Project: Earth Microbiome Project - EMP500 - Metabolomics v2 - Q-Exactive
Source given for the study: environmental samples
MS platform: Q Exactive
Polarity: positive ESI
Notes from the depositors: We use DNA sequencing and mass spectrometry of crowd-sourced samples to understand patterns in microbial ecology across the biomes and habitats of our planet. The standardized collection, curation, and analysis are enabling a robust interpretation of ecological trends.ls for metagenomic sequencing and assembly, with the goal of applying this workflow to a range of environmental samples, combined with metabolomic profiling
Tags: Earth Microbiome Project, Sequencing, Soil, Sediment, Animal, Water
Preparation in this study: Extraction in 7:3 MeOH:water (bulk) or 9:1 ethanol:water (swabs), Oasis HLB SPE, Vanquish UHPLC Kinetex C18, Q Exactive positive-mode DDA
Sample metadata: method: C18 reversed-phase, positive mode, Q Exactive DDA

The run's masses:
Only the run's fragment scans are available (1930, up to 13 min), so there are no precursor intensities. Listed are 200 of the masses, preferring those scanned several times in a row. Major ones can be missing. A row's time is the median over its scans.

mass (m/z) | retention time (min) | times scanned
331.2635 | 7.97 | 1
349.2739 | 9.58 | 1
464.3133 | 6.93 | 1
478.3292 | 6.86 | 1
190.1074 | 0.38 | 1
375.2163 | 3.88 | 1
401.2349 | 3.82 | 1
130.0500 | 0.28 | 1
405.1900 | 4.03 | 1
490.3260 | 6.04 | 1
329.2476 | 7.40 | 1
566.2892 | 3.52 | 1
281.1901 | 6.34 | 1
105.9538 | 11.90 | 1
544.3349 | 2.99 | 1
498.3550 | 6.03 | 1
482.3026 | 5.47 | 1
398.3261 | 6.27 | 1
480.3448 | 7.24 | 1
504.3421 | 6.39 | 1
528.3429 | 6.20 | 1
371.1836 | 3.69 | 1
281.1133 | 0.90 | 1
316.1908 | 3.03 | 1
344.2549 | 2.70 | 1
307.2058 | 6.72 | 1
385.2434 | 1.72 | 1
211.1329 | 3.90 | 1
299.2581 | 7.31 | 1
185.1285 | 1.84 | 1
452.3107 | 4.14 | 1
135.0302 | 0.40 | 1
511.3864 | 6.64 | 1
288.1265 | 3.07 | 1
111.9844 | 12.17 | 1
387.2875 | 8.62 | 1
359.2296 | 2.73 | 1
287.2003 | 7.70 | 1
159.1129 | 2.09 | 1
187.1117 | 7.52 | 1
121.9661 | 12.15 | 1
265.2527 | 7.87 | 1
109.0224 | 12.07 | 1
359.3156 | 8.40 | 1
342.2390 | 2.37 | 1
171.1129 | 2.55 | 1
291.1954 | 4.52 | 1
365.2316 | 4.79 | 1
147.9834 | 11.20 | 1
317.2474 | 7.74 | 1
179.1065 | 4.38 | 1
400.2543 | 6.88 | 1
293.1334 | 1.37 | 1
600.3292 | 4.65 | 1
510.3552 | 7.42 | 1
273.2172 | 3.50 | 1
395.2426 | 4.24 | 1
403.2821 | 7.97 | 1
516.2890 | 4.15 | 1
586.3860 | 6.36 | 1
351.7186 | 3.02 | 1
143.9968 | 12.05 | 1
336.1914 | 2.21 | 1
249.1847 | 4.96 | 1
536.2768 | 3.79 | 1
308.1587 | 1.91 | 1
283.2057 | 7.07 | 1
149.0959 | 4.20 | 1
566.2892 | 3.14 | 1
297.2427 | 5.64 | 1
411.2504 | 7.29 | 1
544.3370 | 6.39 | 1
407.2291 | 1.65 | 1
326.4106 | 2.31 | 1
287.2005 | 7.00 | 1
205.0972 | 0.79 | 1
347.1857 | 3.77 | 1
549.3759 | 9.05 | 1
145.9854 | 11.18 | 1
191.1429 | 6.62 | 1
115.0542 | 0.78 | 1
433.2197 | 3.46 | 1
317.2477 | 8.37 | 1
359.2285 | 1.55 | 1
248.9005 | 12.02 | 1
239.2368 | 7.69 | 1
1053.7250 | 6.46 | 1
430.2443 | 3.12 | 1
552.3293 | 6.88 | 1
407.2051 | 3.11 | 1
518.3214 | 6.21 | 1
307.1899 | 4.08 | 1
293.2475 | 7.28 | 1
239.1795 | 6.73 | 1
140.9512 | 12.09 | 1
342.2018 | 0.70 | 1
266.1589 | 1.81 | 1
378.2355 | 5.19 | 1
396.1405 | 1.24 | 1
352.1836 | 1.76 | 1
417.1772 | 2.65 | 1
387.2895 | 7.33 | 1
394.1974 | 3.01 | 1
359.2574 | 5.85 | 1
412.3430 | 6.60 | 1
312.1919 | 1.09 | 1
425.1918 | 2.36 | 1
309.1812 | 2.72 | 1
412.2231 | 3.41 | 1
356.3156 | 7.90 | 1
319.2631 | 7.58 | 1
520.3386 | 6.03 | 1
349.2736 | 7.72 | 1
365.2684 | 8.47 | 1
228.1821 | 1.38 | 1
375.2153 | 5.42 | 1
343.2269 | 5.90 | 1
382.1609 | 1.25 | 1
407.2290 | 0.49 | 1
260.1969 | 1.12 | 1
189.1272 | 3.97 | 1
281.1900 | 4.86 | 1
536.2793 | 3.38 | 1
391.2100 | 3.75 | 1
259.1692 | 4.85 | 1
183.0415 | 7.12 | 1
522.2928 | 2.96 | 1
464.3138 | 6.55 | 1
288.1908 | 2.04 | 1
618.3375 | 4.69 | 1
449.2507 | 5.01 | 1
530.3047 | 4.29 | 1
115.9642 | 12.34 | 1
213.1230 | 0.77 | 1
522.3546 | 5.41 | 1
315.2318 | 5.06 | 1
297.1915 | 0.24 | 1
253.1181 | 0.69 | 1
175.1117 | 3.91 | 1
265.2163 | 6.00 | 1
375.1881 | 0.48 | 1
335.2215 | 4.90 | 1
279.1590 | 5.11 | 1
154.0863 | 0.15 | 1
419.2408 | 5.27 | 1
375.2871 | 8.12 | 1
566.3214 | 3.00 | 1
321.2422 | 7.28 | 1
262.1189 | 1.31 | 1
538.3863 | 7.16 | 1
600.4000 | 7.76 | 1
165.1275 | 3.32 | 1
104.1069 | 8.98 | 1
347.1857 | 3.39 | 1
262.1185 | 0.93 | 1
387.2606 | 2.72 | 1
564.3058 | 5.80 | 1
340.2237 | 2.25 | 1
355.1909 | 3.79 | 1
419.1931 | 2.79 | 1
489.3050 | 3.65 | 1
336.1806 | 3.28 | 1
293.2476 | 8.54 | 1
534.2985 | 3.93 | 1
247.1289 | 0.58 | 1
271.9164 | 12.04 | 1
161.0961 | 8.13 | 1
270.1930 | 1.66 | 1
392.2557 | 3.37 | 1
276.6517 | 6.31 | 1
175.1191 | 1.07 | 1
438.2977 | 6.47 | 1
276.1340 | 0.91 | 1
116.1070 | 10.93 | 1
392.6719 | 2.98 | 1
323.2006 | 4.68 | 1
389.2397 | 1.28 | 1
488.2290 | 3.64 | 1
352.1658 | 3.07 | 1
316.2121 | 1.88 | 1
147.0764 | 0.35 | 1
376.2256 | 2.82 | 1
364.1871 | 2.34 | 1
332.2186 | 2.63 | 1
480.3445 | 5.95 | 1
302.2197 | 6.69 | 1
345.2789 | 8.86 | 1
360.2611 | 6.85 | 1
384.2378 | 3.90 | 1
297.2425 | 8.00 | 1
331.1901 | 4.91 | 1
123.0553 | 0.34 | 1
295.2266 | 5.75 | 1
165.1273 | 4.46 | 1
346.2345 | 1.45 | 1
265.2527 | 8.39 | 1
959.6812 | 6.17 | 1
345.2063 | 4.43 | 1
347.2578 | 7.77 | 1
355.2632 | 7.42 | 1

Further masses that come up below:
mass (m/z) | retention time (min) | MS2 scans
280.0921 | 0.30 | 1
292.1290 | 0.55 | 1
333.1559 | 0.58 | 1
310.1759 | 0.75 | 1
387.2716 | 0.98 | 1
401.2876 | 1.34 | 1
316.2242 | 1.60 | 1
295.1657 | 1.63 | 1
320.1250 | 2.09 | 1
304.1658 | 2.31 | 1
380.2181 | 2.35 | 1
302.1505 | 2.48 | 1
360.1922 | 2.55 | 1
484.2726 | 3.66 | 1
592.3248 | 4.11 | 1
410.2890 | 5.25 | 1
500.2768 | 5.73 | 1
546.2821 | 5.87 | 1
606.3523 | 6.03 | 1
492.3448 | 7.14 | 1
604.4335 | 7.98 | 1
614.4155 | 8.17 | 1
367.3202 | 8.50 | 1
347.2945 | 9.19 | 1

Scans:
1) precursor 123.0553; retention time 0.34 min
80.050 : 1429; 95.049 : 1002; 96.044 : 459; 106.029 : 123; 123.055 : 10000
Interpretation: C6H6N2O, seen as [M+H]+; assigned to Nicotinamide, NC(=O)c1cccnc1.
Peak formulas, by exact mass:
  m/z 80.050 C5H6N+ (HNCO lost)
  m/z 96.044 C5H6NO+ (HCN lost)
  m/z 106.029 C6H4NO+ (NH3 lost)
  m/z 123.055 precursor
Possible structures for C6H6N2O [M+H]+ (probability):
  Nicotinamide, NC(=O)c1cccnc1 (93%)
  none of these (7%)

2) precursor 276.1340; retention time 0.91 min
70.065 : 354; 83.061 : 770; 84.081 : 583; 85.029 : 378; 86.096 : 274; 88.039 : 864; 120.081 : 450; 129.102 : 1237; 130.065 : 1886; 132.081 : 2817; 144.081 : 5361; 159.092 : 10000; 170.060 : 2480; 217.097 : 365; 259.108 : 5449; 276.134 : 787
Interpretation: Likely tryptophylalanine, CC(NC(=O)C(N)Cc1c[nH]c2ccccc12)C(=O)O or a close isomer (C14H17N3O3, [M+H]+). Class: Carboxylic acids and derivatives.
Peak formulas, by exact mass:
  m/z 83.061 C4H7N2+
  m/z 84.081 C5H10N+
  m/z 88.039 C3H6NO2+
  m/z 120.081 C8H10N+
  m/z 129.102 C6H13N2O+
  m/z 130.065 C9H8N+
  m/z 132.081 C9H10N+
  m/z 144.081 C10H10N+
  m/z 159.092 C10H11N2+
  m/z 170.060 C11H8NO+
  m/z 259.108 C14H15N2O3+ (NH3 lost)
  m/z 276.134 precursor

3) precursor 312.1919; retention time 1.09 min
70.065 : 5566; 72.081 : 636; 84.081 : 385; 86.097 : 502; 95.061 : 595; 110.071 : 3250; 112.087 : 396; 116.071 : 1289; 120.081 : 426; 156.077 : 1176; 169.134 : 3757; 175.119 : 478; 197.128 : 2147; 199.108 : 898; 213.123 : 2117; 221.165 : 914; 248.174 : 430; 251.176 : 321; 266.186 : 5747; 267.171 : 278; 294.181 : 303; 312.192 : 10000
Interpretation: Likely Val-pro-pro, CC(C)C(N)C(=O)N1CCCC1C(=O)N1CCCC1C(=O)O or a close isomer (C15H25N3O4, [M+H]+). Class: Polypeptides. A better scan would help confirm this.
Peak formulas, by exact mass:
  m/z 70.065 C4H8N+
  m/z 72.081 C4H10N+
  m/z 84.081 C5H10N+
  m/z 86.097 C5H12N+
  m/z 95.061 C5H7N2+
  m/z 110.071 C5H8N3+
  m/z 112.087 C5H10N3+
  m/z 116.071 C5H10NO2+
  m/z 120.081 C8H10N+
  m/z 156.077 C6H10N3O2+
  m/z 169.134 C9H17N2O+
  m/z 197.128 C10H17N2O2+
  m/z 199.108 C9H15N2O3+
  m/z 213.123 C10H17N2O3+ (C5H9NO lost)
  m/z 221.165 C13H21N2O+ (C2H5NO3 lost)
  m/z 251.176 C14H23N2O2+ (CH3NO2 lost)
  m/z 266.186 C14H24N3O2+ (CH2O2 lost)
  m/z 267.171 C14H23N2O3+ (CH3NO lost)
  m/z 294.181 C15H24N3O3+ (H2O lost)
  m/z 312.192 precursor

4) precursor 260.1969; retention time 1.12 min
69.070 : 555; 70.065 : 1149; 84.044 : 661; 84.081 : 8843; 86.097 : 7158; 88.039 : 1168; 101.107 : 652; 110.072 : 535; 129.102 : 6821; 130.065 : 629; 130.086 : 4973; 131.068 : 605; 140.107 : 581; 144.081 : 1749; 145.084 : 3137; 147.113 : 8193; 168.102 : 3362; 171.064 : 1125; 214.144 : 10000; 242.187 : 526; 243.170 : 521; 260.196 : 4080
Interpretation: [M+H]+ of C12H25N3O3; a weak lead is H-Lys-Leu-OH, CC(C)CC(NC(=O)C(N)CCCCN)C(=O)O or something close to it.
Peak formulas, by exact mass:
  m/z 69.070 C5H9+
  m/z 70.065 C4H8N+
  m/z 84.044 C4H6NO+
  m/z 84.081 C5H10N+
  m/z 86.097 C5H12N+
  m/z 88.039 C3H6NO2+
  m/z 101.107 C5H13N2+
  m/z 110.072 C5H8N3+
  m/z 129.102 C6H13N2O+
  m/z 130.065 C9H8N+
  m/z 130.086 C6H12NO2+
  m/z 140.107 C8H14NO+
  m/z 147.113 C6H15N2O2+
  m/z 168.102 C9H14NO2+
  m/z 214.144 C11H20NO3+ (CH6N2 lost)
  m/z 242.187 C12H24N3O2+ (H2O lost)
  m/z 243.170 C12H23N2O3+ (NH3 lost)
  m/z 260.196 precursor

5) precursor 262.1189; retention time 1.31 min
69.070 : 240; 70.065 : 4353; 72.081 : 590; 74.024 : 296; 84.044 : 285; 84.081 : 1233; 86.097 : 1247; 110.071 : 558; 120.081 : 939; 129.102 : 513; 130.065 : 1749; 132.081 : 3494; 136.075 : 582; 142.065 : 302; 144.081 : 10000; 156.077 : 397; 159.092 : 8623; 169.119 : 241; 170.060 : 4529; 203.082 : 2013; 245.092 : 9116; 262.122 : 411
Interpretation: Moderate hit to Trp-gly, NC(Cc1c[nH]c2ccccc12)C(=O)NCC(=O)O; C13H15N3O3 as [M+H]+. The formula is firmer than the structure. Class: Carboxylic acids and derivatives.
Peak formulas, by exact mass:
  m/z 74.024 C2H4NO2+
  m/z 130.065 C9H8N+
  m/z 132.081 C9H10N+
  m/z 142.065 C10H8N+
  m/z 144.081 C10H10N+
  m/z 159.092 C10H11N2+
  m/z 170.060 C11H8NO+ (C2H8N2O2 lost)
  m/z 203.082 C11H11N2O2+ (C2H5NO lost)
  m/z 245.092 C13H13N2O3+ (NH3 lost)

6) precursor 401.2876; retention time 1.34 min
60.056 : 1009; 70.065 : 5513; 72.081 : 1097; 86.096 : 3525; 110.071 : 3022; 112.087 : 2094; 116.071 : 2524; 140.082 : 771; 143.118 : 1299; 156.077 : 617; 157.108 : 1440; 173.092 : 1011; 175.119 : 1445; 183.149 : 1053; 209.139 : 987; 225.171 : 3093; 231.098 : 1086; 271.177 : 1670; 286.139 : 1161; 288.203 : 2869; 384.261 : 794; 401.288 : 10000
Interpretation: [M+H]+ of C18H36N6O4; a weak lead is Arg-Ile-Ile, CCC(C)C(NC(=O)C(NC(=O)C(N)CCCN=C(N)N)C(C)CC)C(=O)O or something close to it. Class: Polypeptides.
Peak formulas, by exact mass:
  m/z 70.065 C4H8N+
  m/z 72.081 C4H10N+
  m/z 86.096 C5H12N+
  m/z 110.071 C5H8N3+
  m/z 112.087 C5H10N3+
  m/z 116.071 C5H10NO2+
  m/z 140.082 C6H10N3O+
  m/z 143.118 C7H15N2O+
  m/z 156.077 C6H10N3O2+
  m/z 157.108 C6H13N4O+
  m/z 173.092 C7H13N2O3+
  m/z 175.119 C6H15N4O2+
  m/z 183.149 C10H19N2O+
  m/z 209.139 C10H17N4O+
  m/z 225.171 C11H21N4O+
  m/z 271.177 C12H23N4O3+
  m/z 288.203 C12H26N5O3+
  m/z 384.261 C18H34N5O4+ (NH3 lost)
  m/z 401.288 precursor
Possible structures for C18H36N6O4 [M+H]+ (probability):
  Arg-Ile-Ile, CCC(C)C(NC(=O)C(NC(=O)C(N)CCCN=C(N)N)C(C)CC)C(=O)O (7%)
  Arg-Leu-Leu, CC(C)CC(NC(=O)C(CC(C)C)NC(=O)C(N)CCCN=C(N)N)C(=O)O (5%)
  Arg-Leu-Ile, CCC(C)C(NC(=O)C(CC(C)C)NC(=O)C(N)CCCN=C(N)N)C(=O)O (4%)
  none of these (84%)

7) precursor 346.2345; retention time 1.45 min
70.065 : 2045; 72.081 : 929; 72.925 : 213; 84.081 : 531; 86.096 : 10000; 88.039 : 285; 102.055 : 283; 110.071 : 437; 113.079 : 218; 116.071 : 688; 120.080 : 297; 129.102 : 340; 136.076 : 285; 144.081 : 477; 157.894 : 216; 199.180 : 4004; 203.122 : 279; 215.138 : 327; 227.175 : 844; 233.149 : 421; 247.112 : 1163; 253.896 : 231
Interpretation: [M+H]+ of C16H31N3O5; a weak lead is Leu-Leu-Thr, CC(C)CC(N)C(=O)NC(CC(C)C)C(=O)NC(C(=O)O)C(C)O or something close to it. Class: Polypeptides.
Peak formulas, by exact mass:
  m/z 70.065 C4H8N+
  m/z 72.081 C4H10N+
  m/z 84.081 C5H10N+
  m/z 86.096 C5H12N+
  m/z 110.071 C5H8N3+
  m/z 116.071 C5H10NO2+
  m/z 144.081 C10H10N+
  m/z 199.180 C11H23N2O+
  m/z 227.175 C12H23N2O2+
  m/z 233.149 C10H21N2O4+

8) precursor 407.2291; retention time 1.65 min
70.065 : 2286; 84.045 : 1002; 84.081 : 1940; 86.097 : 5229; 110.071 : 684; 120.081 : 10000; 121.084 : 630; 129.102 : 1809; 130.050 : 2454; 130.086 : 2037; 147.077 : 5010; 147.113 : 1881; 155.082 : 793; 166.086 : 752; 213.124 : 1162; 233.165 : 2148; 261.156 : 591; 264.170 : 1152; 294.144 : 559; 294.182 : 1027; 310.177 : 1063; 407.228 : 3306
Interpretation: [M+H]+ of C20H30N4O5; a weak lead is Leu-Phe-Gln, CC(C)CC(N)C(=O)NC(Cc1ccccc1)C(=O)NC(CCC(N)=O)C(=O)O or something close to it. Class: Polypeptides.
Peak formulas, by exact mass:
  m/z 70.065 C4H8N+
  m/z 84.045 C4H6NO+
  m/z 84.081 C5H10N+
  m/z 86.097 C5H12N+
  m/z 110.071 C5H8N3+
  m/z 120.081 C8H10N+
  m/z 129.102 C6H13N2O+
  m/z 130.050 C5H8NO3+
  m/z 130.086 C6H12NO2+
  m/z 147.077 C5H11N2O3+
  m/z 147.113 C6H15N2O2+
  m/z 155.082 C7H11N2O2+
  m/z 166.086 C9H12NO2+
  m/z 213.124 C10H17N2O3+
  m/z 233.165 C14H21N2O+
  m/z 261.156 C10H21N4O4+
  m/z 264.170 C14H22N3O2+
  m/z 294.144 C14H20N3O4+
  m/z 294.182 C15H24N3O3+
  m/z 310.177 C15H24N3O4+ (C5H7NO lost)
  m/z 407.228 precursor
Possible structures for C20H30N4O5 [M+H]+ (probability):
  Leu-Phe-Gln, CC(C)CC(N)C(=O)NC(Cc1ccccc1)C(=O)NC(CCC(N)=O)C(=O)O (20%)
  Ile-Phe-Gln, CCC(C)C(N)C(=O)NC(Cc1ccccc1)C(=O)NC(CCC(N)=O)C(=O)O (18%)
  none of these (62%)

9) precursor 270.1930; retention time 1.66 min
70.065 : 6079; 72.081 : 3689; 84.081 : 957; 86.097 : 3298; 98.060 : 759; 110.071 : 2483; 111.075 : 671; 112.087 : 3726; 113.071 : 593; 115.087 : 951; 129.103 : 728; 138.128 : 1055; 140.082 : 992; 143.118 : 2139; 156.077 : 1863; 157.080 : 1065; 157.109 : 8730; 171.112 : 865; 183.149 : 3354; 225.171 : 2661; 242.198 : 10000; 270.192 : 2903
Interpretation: [M+H]+ of C12H23N5O2; a weak lead is cyclo(L-Leu-Arg), CC(C)CC1NC(=O)C(CCCNC(=N)N)NC1=O or something close to it. Class: Carboxylic acids and derivatives.
Peak formulas, by exact mass:
  m/z 70.065 C4H8N+
  m/z 72.081 C4H10N+
  m/z 84.081 C5H10N+
  m/z 86.097 C5H12N+
  m/z 98.060 C5H8NO+
  m/z 110.071 C5H8N3+
  m/z 112.087 C5H10N3+
  m/z 113.071 C5H9N2O+
  m/z 115.087 C5H11N2O+
  m/z 129.103 C6H13N2O+
  m/z 138.128 C9H16N+
  m/z 140.082 C6H10N3O+
  m/z 143.118 C7H15N2O+
  m/z 156.077 C6H10N3O2+
  m/z 157.109 C6H13N4O+
  m/z 171.112 C8H15N2O2+ (C4H9N3 lost)
  m/z 183.149 C10H19N2O+ (C2H5N3O lost)
  m/z 225.171 C11H21N4O+ (CH3NO lost)
  m/z 242.198 C11H24N5O+ (CO lost)
  m/z 270.192 precursor
Possible structures for C12H23N5O2 [M+H]+ (probability):
  cyclo(L-Leu-Arg), CC(C)CC1NC(=O)C(CCCNC(=N)N)NC1=O (40%)
  CCC(C)C1NC(=O)C(CCCNC(=N)N)NC1=O (in silico) (5%)
  none of these (55%)

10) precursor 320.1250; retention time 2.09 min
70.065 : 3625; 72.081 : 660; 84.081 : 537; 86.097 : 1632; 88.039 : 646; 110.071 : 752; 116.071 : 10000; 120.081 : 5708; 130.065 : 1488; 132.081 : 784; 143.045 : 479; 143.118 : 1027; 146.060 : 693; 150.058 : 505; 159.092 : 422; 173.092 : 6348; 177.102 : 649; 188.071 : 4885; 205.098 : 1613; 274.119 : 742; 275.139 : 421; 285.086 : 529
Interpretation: [M+H]+ of C15H17N3O5; a weak lead is aspartyltryptophan, NC(CC(=O)O)C(=O)NC(Cc1c[nH]c2ccccc12)C(=O)O or something close to it. Class: Carboxylic acids and derivatives.
Peak formulas, by exact mass:
  m/z 70.065 C4H8N+
  m/z 72.081 C4H10N+
  m/z 84.081 C5H10N+
  m/z 86.097 C5H12N+
  m/z 88.039 C3H6NO2+
  m/z 110.071 C5H8N3+
  m/z 116.071 C5H10NO2+
  m/z 120.081 C8H10N+
  m/z 130.065 C9H8N+
  m/z 132.081 C9H10N+
  m/z 143.045 C5H7N2O3+
  m/z 146.060 C9H8NO+
  m/z 159.092 C10H11N2+
  m/z 173.092 C7H13N2O3+
  m/z 177.102 C10H13N2O+
  m/z 188.071 C11H10NO2+
  m/z 205.098 C11H13N2O2+
  m/z 274.119 C14H16N3O3+ (CH2O2 lost)
Possible structures for C15H17N3O5 [M+H]+ (probability):
  aspartyltryptophan, NC(CC(=O)O)C(=O)NC(Cc1c[nH]c2ccccc12)C(=O)O (35%)
  none of these (65%)

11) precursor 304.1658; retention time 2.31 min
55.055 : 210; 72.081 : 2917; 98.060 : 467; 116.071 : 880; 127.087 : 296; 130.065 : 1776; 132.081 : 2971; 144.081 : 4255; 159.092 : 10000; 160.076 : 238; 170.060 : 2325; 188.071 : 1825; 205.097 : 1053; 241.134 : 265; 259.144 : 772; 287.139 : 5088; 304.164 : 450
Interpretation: Likely tryptophylvaline, CC(C)C(NC(=O)C(N)Cc1c[nH]c2ccccc12)C(=O)O or a close isomer (C16H21N3O3, [M+H]+).
Peak formulas, by exact mass:
  m/z 72.081 C4H10N+
  m/z 98.060 C5H8NO+
  m/z 116.071 C5H10NO2+
  m/z 130.065 C9H8N+
  m/z 132.081 C9H10N+
  m/z 144.081 C10H10N+
  m/z 159.092 C10H11N2+
  m/z 170.060 C11H8NO+
  m/z 188.071 C11H10NO2+
  m/z 205.097 C11H13N2O2+ (C5H9NO lost)
  m/z 259.144 C15H19N2O2+ (CH3NO lost)
  m/z 287.139 C16H19N2O3+ (NH3 lost)
  m/z 304.164 precursor

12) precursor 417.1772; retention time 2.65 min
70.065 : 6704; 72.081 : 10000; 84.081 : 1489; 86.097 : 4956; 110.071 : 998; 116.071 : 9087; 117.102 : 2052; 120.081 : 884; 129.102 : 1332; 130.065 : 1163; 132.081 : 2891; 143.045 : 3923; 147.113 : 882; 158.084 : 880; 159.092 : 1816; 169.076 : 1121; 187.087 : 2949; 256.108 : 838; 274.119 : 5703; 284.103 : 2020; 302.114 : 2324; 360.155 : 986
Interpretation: Likely NC(CC(=O)O)C(=O)NC(Cc1c[nH]c2ccccc12)C(=O)N1CCCC1C(=O)O or a close isomer (C20H24N4O6, [M+H]+). Class: Carboxylic acids and derivatives.
Peak formulas, by exact mass:
  m/z 70.065 C4H8N+
  m/z 72.081 C4H10N+
  m/z 84.081 C5H10N+
  m/z 86.097 C5H12N+
  m/z 110.071 C5H8N3+
  m/z 116.071 C5H10NO2+
  m/z 117.102 C5H13N2O+
  m/z 120.081 C8H10N+
  m/z 129.102 C6H13N2O+
  m/z 130.065 C9H8N+
  m/z 132.081 C9H10N+
  m/z 143.045 C5H7N2O3+
  m/z 147.113 C6H15N2O2+
  m/z 159.092 C10H11N2+
  m/z 169.076 C11H9N2+
  m/z 187.087 C11H11N2O+
  m/z 256.108 C14H14N3O2+
  m/z 274.119 C14H16N3O3+
  m/z 284.103 C15H14N3O3+
  m/z 302.114 C15H16N3O4+
  m/z 360.155 C18H22N3O5+ (C2H3NO lost)

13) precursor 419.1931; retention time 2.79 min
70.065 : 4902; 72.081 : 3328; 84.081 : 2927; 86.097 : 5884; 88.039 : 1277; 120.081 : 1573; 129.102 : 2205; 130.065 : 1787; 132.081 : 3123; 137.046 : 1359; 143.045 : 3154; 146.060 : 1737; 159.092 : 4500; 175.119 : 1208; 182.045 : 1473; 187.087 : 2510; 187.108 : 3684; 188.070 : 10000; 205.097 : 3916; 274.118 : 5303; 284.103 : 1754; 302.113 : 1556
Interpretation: [M+H]+ of C20H26N4O6; a weak lead is CC(C)C(NC(=O)C(Cc1c[nH]c2ccccc12)NC(=O)C(N)CC(=O)O)C(=O)O or something close to it. Class: Polypeptides.
Peak formulas, by exact mass:
  m/z 70.065 C4H8N+
  m/z 72.081 C4H10N+
  m/z 84.081 C5H10N+
  m/z 86.097 C5H12N+
  m/z 88.039 C3H6NO2+
  m/z 120.081 C8H10N+
  m/z 129.102 C6H13N2O+
  m/z 130.065 C9H8N+
  m/z 132.081 C9H10N+
  m/z 137.046 C5H5N4O+
  m/z 143.045 C5H7N2O3+
  m/z 146.060 C9H8NO+
  m/z 159.092 C10H11N2+
  m/z 175.119 C6H15N4O2+
  m/z 182.045 C8H8NO4+
  m/z 187.087 C11H11N2O+
  m/z 187.108 C8H15N2O3+
  m/z 188.070 C11H10NO2+
  m/z 205.097 C11H13N2O2+
  m/z 274.118 C14H16N3O3+
  m/z 284.103 C15H14N3O3+
  m/z 302.113 C15H16N3O4+

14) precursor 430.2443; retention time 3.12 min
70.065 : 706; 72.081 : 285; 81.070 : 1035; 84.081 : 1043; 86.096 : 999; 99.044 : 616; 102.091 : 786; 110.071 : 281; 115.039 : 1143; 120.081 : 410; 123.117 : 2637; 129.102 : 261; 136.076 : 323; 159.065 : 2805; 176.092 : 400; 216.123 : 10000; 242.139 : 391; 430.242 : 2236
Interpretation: Likely COC(=O)CCC(=O)OCCN1C(C)(C)CC(OC(=O)CCC(=O)OC)CC1(C)C (C21H35NO8, [M+H]+).
Peak formulas, by exact mass:
  m/z 70.065 C4H8N+
  m/z 81.070 C6H9+
  m/z 84.081 C5H10N+ tetrahydropyridinium (piperidine type)
  m/z 86.096 C5H12N+
  m/z 99.044 C5H7O2+
  m/z 102.091 C5H12NO+
  m/z 115.039 C5H7O3+ (*C(=O)CCC(=O)OC)
  m/z 120.081 C8H10N+
  m/z 123.117 C9H15+
  m/z 159.065 C7H11O4+ (*CCOC(=O)CCC(=O)OC)
  m/z 176.092 C7H14NO4+
  m/z 216.123 C10H18NO4+
  m/z 430.242 precursor
Possible structures for C21H35NO8 [M+H]+ (probability):
  COC(=O)CCC(=O)OCCN1C(C)(C)CC(OC(=O)CCC(=O)OC)CC1(C)C (76%)
  none of these (24%)

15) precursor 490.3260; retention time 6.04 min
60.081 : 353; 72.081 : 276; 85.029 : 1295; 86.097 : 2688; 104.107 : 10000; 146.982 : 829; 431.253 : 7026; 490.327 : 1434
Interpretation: Likely the lipid LPC O-15:0 (C23H50NO6P, [M+Na]+).
Peak formulas, by exact mass:
  m/z 85.029 C4H5O2+
  m/z 86.097 C5H12N+
  m/z 104.107 C5H14NO+
  m/z 146.982 C2H5NaO4P+
  m/z 431.253 C20H41NaO6P+ (C3H9N lost)
  m/z 490.327 precursor

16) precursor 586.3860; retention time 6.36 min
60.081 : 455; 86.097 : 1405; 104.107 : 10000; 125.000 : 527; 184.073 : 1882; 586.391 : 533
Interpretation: Tentatively the lipid LPC 23:4 (C31H56NO7P, [M+H]+).
Peak formulas, by exact mass:
  m/z 60.081 C3H10N+
  m/z 86.097 C5H12N+
  m/z 104.107 C5H14NO+
  m/z 125.000 C2H6O4P+
  m/z 184.073 C5H15NO4P+
  m/z 586.391 precursor

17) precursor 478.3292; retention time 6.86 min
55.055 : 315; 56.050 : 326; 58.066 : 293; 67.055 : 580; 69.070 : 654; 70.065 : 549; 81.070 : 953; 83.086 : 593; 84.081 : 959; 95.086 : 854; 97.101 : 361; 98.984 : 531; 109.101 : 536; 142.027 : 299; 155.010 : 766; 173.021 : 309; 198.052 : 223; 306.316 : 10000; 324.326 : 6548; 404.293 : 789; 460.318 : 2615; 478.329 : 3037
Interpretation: Lipid LPE O-19:2 (C24H48NO6P, [M+H]+); chains and positions are not fixed.
Peak formulas, by exact mass:
  m/z 67.055 C5H7+
  m/z 69.070 C5H9+
  m/z 70.065 C4H8N+
  m/z 81.070 C6H9+
  m/z 83.086 C6H11+
  m/z 84.081 C5H10N+
  m/z 95.086 C7H11+
  m/z 98.984 H4O4P+
  m/z 109.101 C8H13+
  m/z 155.010 C3H8O5P+
  m/z 306.316 C21H40N+
  m/z 324.326 C21H42NO+
  m/z 404.293 C21H43NO4P+ (C3H6O2 lost)
  m/z 460.318 C24H47NO5P+ (H2O lost)
  m/z 478.329 precursor

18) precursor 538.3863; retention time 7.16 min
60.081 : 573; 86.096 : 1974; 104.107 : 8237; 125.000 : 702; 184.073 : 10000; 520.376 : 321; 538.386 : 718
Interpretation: LPC 19:0, C27H56NO7P, [M+H]+; lysophosphatidylcholine by its class-specific fragments.
Peak formulas, by exact mass:
  m/z 60.081 C3H10N+
  m/z 86.096 C5H12N+
  m/z 104.107 C5H14NO+
  m/z 125.000 C2H6O4P+
  m/z 184.073 C5H15NO4P+
  m/z 538.386 precursor

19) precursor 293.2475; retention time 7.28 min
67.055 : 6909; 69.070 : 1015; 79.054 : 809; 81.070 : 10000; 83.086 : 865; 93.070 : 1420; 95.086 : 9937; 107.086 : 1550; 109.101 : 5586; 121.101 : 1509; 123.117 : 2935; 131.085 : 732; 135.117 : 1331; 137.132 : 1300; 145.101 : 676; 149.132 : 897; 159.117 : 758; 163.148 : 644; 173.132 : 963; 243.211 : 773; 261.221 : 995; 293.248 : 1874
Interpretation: Tentatively the lipid FA 18:3 methyl ester (C19H32O2, [M+H]+).
Peak formulas, by exact mass:
  m/z 67.055 C5H7+
  m/z 69.070 C5H9+
  m/z 79.054 C6H7+
  m/z 81.070 C6H9+
  m/z 83.086 C6H11+
  m/z 93.070 C7H9+
  m/z 95.086 C7H11+
  m/z 107.086 C8H11+
  m/z 109.101 C8H13+
  m/z 121.101 C9H13+
  m/z 123.117 C9H15+
  m/z 131.085 C10H11+
  m/z 135.117 C10H15+
  m/z 137.132 C10H17+
  m/z 145.101 C11H13+
  m/z 149.132 C11H17+
  m/z 159.117 C12H15+
  m/z 163.148 C12H19+
  m/z 243.211 C18H27+
  m/z 261.221 C18H29O+ (CH4O lost)
  m/z 293.248 precursor

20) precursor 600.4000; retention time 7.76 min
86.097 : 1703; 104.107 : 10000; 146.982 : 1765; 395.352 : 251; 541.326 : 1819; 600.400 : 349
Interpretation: Lipid LPC 22:1 (C30H60NO7P, [M+Na]+); chains and positions are not fixed.
Peak formulas, by exact mass:
  m/z 86.097 C5H12N+
  m/z 104.107 C5H14NO+
  m/z 146.982 C2H5NaO4P+
  m/z 541.326 C27H51NaO7P+ (C3H9N lost)
  m/z 600.400 precursor

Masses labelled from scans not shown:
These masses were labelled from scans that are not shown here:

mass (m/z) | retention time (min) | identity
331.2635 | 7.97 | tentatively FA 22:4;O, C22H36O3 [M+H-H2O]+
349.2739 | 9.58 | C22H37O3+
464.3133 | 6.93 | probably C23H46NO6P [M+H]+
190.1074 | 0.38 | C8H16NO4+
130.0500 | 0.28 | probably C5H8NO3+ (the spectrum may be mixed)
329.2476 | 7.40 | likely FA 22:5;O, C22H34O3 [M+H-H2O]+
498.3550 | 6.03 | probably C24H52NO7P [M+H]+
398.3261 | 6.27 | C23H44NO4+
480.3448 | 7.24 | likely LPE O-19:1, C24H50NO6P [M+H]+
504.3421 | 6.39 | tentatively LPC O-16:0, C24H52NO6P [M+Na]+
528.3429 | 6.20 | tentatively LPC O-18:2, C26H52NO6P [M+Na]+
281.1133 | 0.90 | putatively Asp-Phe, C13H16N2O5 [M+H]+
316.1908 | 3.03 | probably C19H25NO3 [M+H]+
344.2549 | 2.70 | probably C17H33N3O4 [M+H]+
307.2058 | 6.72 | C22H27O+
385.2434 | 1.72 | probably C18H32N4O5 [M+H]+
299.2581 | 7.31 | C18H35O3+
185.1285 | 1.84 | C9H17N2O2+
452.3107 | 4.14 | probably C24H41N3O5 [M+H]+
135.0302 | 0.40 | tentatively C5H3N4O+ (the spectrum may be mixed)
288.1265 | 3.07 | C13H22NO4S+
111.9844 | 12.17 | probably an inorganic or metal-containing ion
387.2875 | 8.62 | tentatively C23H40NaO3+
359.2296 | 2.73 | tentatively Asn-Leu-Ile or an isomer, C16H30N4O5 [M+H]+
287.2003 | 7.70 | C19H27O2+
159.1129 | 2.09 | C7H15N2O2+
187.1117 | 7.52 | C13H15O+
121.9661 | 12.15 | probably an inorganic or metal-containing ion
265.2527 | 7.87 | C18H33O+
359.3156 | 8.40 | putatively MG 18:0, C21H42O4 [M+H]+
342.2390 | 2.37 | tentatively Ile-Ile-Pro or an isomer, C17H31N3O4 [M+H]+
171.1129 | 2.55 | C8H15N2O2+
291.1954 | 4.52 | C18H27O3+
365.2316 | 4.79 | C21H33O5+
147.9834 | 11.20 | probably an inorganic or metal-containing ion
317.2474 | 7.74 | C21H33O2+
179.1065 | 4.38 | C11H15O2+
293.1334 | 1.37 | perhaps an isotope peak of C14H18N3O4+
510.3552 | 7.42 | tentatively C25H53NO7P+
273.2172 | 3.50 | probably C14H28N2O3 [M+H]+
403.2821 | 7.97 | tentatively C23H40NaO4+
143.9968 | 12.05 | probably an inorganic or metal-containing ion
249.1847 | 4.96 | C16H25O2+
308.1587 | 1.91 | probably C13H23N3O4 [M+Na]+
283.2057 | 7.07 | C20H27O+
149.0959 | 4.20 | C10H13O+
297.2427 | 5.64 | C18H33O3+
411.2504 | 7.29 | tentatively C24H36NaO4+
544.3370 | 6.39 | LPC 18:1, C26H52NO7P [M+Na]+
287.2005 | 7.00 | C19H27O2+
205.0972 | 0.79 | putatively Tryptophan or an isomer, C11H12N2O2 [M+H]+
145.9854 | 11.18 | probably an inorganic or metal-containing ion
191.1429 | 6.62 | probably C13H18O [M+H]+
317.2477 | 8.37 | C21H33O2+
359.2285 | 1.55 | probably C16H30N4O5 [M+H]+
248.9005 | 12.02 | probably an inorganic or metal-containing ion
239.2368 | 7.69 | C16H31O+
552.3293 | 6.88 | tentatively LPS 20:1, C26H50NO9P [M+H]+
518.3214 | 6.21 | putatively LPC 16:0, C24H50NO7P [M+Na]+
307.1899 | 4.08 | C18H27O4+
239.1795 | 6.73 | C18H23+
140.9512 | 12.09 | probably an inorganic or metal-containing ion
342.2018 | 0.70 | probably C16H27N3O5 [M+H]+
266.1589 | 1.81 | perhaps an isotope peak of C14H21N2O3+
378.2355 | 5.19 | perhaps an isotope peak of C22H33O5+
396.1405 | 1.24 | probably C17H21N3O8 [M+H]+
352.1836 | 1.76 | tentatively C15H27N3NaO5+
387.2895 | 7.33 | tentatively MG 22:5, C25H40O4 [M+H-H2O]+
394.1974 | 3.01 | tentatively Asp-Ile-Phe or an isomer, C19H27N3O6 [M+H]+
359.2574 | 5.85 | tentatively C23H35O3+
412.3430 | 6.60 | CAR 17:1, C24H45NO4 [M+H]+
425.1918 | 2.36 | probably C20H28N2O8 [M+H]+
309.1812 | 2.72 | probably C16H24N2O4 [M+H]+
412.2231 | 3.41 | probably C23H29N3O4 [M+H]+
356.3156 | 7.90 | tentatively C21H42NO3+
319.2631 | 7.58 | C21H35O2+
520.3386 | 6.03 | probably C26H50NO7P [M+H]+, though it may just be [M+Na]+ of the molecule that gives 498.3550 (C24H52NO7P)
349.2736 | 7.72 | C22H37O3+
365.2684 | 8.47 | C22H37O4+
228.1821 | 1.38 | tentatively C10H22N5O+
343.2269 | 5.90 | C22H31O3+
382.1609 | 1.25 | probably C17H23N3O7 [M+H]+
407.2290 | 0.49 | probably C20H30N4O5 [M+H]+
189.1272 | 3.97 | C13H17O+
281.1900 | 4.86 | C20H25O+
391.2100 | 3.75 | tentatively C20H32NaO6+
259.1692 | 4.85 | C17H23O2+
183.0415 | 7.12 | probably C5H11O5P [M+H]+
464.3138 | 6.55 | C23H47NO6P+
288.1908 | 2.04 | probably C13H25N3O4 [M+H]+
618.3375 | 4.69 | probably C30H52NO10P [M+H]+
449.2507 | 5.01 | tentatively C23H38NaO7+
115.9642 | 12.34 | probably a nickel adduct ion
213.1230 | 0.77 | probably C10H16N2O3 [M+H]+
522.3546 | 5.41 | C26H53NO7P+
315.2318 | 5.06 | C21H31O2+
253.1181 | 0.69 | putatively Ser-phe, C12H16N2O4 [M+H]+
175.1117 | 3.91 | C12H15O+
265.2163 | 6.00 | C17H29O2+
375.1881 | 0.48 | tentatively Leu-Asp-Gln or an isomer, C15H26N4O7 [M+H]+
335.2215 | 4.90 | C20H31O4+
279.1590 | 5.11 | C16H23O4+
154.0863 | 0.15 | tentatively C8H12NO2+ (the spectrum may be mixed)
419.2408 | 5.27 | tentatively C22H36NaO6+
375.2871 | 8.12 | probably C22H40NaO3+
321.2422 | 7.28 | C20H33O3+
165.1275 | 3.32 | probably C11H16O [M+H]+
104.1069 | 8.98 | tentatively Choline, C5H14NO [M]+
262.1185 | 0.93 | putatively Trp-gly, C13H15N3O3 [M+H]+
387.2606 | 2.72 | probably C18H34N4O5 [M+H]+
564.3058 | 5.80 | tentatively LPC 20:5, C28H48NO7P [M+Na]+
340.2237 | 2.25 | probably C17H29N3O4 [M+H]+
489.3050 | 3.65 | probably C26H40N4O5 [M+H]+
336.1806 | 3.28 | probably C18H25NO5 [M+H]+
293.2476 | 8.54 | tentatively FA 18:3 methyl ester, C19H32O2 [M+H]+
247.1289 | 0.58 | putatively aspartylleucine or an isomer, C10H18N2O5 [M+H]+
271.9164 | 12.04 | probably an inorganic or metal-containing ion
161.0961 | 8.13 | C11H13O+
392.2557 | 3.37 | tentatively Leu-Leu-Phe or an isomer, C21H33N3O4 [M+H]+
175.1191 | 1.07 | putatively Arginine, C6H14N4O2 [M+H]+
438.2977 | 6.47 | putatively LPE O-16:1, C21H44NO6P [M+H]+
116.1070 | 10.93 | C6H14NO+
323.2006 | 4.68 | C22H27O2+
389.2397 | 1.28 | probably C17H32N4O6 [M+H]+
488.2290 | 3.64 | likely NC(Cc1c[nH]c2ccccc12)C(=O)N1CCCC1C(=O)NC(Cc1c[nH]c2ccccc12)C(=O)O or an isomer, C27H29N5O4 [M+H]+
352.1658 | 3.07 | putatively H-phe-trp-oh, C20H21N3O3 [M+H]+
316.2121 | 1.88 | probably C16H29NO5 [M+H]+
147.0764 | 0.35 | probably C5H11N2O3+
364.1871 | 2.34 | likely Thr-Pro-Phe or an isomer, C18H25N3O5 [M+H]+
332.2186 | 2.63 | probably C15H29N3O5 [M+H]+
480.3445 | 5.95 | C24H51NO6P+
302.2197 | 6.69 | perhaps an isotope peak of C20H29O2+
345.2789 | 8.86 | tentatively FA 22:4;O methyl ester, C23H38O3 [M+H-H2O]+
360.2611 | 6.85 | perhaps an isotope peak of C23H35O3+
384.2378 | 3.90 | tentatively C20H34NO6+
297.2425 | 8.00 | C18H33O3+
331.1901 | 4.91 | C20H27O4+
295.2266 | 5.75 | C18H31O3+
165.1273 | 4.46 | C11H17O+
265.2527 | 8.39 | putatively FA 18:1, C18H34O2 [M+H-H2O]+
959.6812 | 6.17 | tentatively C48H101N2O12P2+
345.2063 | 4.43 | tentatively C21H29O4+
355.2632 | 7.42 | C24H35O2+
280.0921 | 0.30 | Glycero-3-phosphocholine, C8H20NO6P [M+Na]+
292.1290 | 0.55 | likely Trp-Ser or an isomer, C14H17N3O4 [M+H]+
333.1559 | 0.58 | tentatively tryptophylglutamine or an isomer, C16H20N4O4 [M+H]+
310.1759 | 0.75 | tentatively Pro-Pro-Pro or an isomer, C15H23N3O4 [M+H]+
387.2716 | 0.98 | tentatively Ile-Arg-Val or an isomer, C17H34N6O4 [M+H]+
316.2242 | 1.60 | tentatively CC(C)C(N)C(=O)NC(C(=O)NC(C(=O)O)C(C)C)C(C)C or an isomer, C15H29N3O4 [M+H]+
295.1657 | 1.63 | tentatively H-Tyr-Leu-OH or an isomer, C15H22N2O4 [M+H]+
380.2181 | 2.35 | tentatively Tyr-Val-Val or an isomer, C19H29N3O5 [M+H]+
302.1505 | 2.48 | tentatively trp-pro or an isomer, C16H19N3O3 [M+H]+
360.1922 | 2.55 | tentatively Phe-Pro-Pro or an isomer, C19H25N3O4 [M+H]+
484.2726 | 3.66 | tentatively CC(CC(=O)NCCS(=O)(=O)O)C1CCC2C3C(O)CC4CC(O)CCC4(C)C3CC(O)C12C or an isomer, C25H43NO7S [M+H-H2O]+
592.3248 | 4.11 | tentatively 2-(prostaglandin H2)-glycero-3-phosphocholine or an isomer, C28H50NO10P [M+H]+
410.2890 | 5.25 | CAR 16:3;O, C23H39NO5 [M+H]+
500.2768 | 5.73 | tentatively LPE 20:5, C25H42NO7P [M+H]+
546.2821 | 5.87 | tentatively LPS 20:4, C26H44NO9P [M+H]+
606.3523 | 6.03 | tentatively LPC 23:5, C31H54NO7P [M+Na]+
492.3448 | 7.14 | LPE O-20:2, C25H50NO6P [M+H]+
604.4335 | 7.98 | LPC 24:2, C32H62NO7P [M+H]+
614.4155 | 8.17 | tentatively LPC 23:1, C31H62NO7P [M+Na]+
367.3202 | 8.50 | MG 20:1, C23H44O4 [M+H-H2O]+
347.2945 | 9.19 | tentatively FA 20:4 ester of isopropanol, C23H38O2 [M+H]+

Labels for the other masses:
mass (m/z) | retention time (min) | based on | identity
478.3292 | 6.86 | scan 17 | LPE O-19:2, C24H48NO6P [M+H]+
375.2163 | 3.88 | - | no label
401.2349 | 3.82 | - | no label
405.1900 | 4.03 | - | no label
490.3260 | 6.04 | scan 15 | likely LPC O-15:0, C23H50NO6P [M+Na]+
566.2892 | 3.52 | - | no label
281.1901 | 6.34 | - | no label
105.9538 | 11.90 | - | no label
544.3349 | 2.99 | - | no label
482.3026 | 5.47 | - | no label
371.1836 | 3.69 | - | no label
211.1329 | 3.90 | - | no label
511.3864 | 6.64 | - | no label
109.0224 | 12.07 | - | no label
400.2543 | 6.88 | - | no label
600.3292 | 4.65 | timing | probably [M+H-H2O]+ of the molecule that gives 618.3375 (C30H52NO10P)
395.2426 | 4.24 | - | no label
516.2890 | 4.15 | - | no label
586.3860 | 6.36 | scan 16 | tentatively LPC 23:4, C31H56NO7P [M+H]+
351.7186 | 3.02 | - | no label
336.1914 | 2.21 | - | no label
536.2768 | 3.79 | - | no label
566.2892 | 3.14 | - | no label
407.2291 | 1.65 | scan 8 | tentatively Leu-Phe-Gln or an isomer, C20H30N4O5 [M+H]+
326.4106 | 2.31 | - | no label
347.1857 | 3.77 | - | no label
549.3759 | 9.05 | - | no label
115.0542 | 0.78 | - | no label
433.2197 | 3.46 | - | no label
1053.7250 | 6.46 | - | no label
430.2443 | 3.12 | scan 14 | likely COC(=O)CCC(=O)OCCN1C(C)(C)CC(OC(=O)CCC(=O)OC)CC1(C)C, C21H35NO8 [M+H]+, usually a lab contaminant
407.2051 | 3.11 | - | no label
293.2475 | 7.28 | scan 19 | tentatively FA 18:3 methyl ester, C19H32O2 [M+H]+
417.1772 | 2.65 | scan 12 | likely NC(CC(=O)O)C(=O)NC(Cc1c[nH]c2ccccc12)C(=O)N1CCCC1C(=O)O or an isomer, C20H24N4O6 [M+H]+
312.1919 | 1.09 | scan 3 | likely Val-pro-pro or an isomer, C15H25N3O4 [M+H]+
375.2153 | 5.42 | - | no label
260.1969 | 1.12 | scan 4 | tentatively H-Lys-Leu-OH or an isomer, C12H25N3O3 [M+H]+
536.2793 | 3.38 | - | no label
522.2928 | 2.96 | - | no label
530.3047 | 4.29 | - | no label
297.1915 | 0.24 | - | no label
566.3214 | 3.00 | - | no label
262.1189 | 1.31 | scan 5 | tentatively Trp-gly or an isomer, C13H15N3O3 [M+H]+
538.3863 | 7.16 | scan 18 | LPC 19:0, C27H56NO7P [M+H]+
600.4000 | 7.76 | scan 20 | LPC 22:1, C30H60NO7P [M+Na]+
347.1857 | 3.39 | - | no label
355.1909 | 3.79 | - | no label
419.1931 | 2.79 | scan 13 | tentatively CC(C)C(NC(=O)C(Cc1c[nH]c2ccccc12)NC(=O)C(N)CC(=O)O)C(=O)O or an isomer, C20H26N4O6 [M+H]+
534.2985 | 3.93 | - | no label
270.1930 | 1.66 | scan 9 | tentatively cyclo(L-Leu-Arg) or an isomer, C12H23N5O2 [M+H]+
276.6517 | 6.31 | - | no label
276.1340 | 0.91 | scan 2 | likely tryptophylalanine or an isomer, C14H17N3O3 [M+H]+
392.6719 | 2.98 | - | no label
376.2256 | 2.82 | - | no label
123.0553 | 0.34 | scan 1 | Nicotinamide, C6H6N2O [M+H]+
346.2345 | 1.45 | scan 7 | tentatively Leu-Leu-Thr or an isomer, C16H31N3O5 [M+H]+
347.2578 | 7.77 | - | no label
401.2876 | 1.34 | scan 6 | tentatively Arg-Ile-Ile or an isomer, C18H36N6O4 [M+H]+
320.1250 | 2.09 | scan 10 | tentatively aspartyltryptophan or an isomer, C15H17N3O5 [M+H]+
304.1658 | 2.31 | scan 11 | likely tryptophylvaline or an isomer, C16H21N3O3 [M+H]+

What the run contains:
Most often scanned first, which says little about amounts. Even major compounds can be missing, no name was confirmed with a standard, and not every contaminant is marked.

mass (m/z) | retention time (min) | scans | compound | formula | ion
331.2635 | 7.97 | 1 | tentatively FA 22:4;O | C22H36O3 | [M+H-H2O]+
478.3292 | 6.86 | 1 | LPE O-19:2 | C24H48NO6P | [M+H]+
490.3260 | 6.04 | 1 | likely LPC O-15:0 | C23H50NO6P | [M+Na]+
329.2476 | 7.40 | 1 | likely FA 22:5;O | C22H34O3 | [M+H-H2O]+
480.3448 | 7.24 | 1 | likely LPE O-19:1 | C24H50NO6P | [M+H]+
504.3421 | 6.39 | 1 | tentatively LPC O-16:0 | C24H52NO6P | [M+Na]+
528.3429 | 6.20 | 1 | tentatively LPC O-18:2 | C26H52NO6P | [M+Na]+
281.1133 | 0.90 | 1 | putatively Asp-Phe | C13H16N2O5 | [M+H]+
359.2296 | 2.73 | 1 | tentatively Asn-Leu-Ile or an isomer | C16H30N4O5 | [M+H]+
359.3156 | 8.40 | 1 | putatively MG 18:0 | C21H42O4 | [M+H]+
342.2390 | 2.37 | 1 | tentatively Ile-Ile-Pro or an isomer | C17H31N3O4 | [M+H]+
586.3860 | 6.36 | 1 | tentatively LPC 23:4 | C31H56NO7P | [M+H]+
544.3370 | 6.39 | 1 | LPC 18:1 | C26H52NO7P | [M+Na]+
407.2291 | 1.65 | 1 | tentatively Leu-Phe-Gln or an isomer | C20H30N4O5 | [M+H]+
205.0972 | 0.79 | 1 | putatively Tryptophan or an isomer | C11H12N2O2 | [M+H]+
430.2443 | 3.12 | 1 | likely COC(=O)CCC(=O)OCCN1C(C)(C)CC(OC(=O)CCC(=O)OC)CC1(C)C, usually a lab contaminant | C21H35NO8 | [M+H]+
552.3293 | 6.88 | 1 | tentatively LPS 20:1 | C26H50NO9P | [M+H]+
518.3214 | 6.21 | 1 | putatively LPC 16:0 | C24H50NO7P | [M+Na]+
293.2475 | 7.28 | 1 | tentatively FA 18:3 methyl ester | C19H32O2 | [M+H]+
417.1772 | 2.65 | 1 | likely NC(CC(=O)O)C(=O)NC(Cc1c[nH]c2ccccc12)C(=O)N1CCCC1C(=O)O or an isomer | C20H24N4O6 | [M+H]+
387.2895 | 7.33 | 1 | tentatively MG 22:5 | C25H40O4 | [M+H-H2O]+
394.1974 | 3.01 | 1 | tentatively Asp-Ile-Phe or an isomer | C19H27N3O6 | [M+H]+
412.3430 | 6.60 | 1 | CAR 17:1 | C24H45NO4 | [M+H]+
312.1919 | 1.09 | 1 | likely Val-pro-pro or an isomer | C15H25N3O4 | [M+H]+
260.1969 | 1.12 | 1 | tentatively H-Lys-Leu-OH or an isomer | C12H25N3O3 | [M+H]+
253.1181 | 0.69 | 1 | putatively Ser-phe | C12H16N2O4 | [M+H]+
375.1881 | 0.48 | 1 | tentatively Leu-Asp-Gln or an isomer | C15H26N4O7 | [M+H]+
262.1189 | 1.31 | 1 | tentatively Trp-gly or an isomer | C13H15N3O3 | [M+H]+
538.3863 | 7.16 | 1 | LPC 19:0 | C27H56NO7P | [M+H]+
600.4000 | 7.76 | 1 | LPC 22:1 | C30H60NO7P | [M+Na]+
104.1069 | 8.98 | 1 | tentatively Choline | C5H14NO | [M]+
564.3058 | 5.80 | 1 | tentatively LPC 20:5 | C28H48NO7P | [M+Na]+
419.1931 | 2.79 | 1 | tentatively CC(C)C(NC(=O)C(Cc1c[nH]c2ccccc12)NC(=O)C(N)CC(=O)O)C(=O)O or an isomer | C20H26N4O6 | [M+H]+
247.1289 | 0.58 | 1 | putatively aspartylleucine or an isomer | C10H18N2O5 | [M+H]+
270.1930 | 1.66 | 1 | tentatively cyclo(L-Leu-Arg) or an isomer | C12H23N5O2 | [M+H]+
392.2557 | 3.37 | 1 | tentatively Leu-Leu-Phe or an isomer | C21H33N3O4 | [M+H]+
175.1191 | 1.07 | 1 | putatively Arginine | C6H14N4O2 | [M+H]+
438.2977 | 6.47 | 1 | putatively LPE O-16:1 | C21H44NO6P | [M+H]+
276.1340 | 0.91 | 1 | likely tryptophylalanine or an isomer | C14H17N3O3 | [M+H]+
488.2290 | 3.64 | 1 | likely NC(Cc1c[nH]c2ccccc12)C(=O)N1CCCC1C(=O)NC(Cc1c[nH]c2ccccc12)C(=O)O or an isomer | C27H29N5O4 | [M+H]+
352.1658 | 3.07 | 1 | putatively H-phe-trp-oh | C20H21N3O3 | [M+H]+
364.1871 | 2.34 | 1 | likely Thr-Pro-Phe or an isomer | C18H25N3O5 | [M+H]+
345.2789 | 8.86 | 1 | tentatively FA 22:4;O methyl ester | C23H38O3 | [M+H-H2O]+
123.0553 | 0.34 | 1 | Nicotinamide | C6H6N2O | [M+H]+
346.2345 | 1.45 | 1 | tentatively Leu-Leu-Thr or an isomer | C16H31N3O5 | [M+H]+
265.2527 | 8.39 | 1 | putatively FA 18:1 | C18H34O2 | [M+H-H2O]+
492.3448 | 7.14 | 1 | LPE O-20:2 | C25H50NO6P | [M+H]+
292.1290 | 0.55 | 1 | likely Trp-Ser or an isomer | C14H17N3O4 | [M+H]+
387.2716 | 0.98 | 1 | tentatively Ile-Arg-Val or an isomer | C17H34N6O4 | [M+H]+
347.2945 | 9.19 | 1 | tentatively FA 20:4 ester of isopropanol | C23H38O2 | [M+H]+
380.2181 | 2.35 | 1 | tentatively Tyr-Val-Val or an isomer | C19H29N3O5 | [M+H]+
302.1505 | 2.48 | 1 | tentatively trp-pro or an isomer | C16H19N3O3 | [M+H]+
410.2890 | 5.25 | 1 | CAR 16:3;O | C23H39NO5 | [M+H]+
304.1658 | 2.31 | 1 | likely tryptophylvaline or an isomer | C16H21N3O3 | [M+H]+
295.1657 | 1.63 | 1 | tentatively H-Tyr-Leu-OH or an isomer | C15H22N2O4 | [M+H]+
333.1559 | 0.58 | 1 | tentatively tryptophylglutamine or an isomer | C16H20N4O4 | [M+H]+
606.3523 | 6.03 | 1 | tentatively LPC 23:5 | C31H54NO7P | [M+Na]+
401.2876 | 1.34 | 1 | tentatively Arg-Ile-Ile or an isomer | C18H36N6O4 | [M+H]+
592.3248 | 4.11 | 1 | tentatively 2-(prostaglandin H2)-glycero-3-phosphocholine or an isomer | C28H50NO10P | [M+H]+
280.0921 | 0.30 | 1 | Glycero-3-phosphocholine | C8H20NO6P | [M+Na]+
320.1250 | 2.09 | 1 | tentatively aspartyltryptophan or an isomer | C15H17N3O5 | [M+H]+
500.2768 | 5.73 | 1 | tentatively LPE 20:5 | C25H42NO7P | [M+H]+
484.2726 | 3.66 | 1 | tentatively CC(CC(=O)NCCS(=O)(=O)O)C1CCC2C3C(O)CC4CC(O)CCC4(C)C3CC(O)C12C or an isomer | C25H43NO7S | [M+H-H2O]+
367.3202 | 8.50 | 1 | MG 20:1 | C23H44O4 | [M+H-H2O]+
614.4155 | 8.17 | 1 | tentatively LPC 23:1 | C31H62NO7P | [M+Na]+
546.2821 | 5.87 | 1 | tentatively LPS 20:4 | C26H44NO9P | [M+H]+
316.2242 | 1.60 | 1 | tentatively CC(C)C(N)C(=O)NC(C(=O)NC(C(=O)O)C(C)C)C(C)C or an isomer | C15H29N3O4 | [M+H]+
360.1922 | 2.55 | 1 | tentatively Phe-Pro-Pro or an isomer | C19H25N3O4 | [M+H]+
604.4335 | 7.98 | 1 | LPC 24:2 | C32H62NO7P | [M+H]+
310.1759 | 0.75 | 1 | tentatively Pro-Pro-Pro or an isomer | C15H23N3O4 | [M+H]+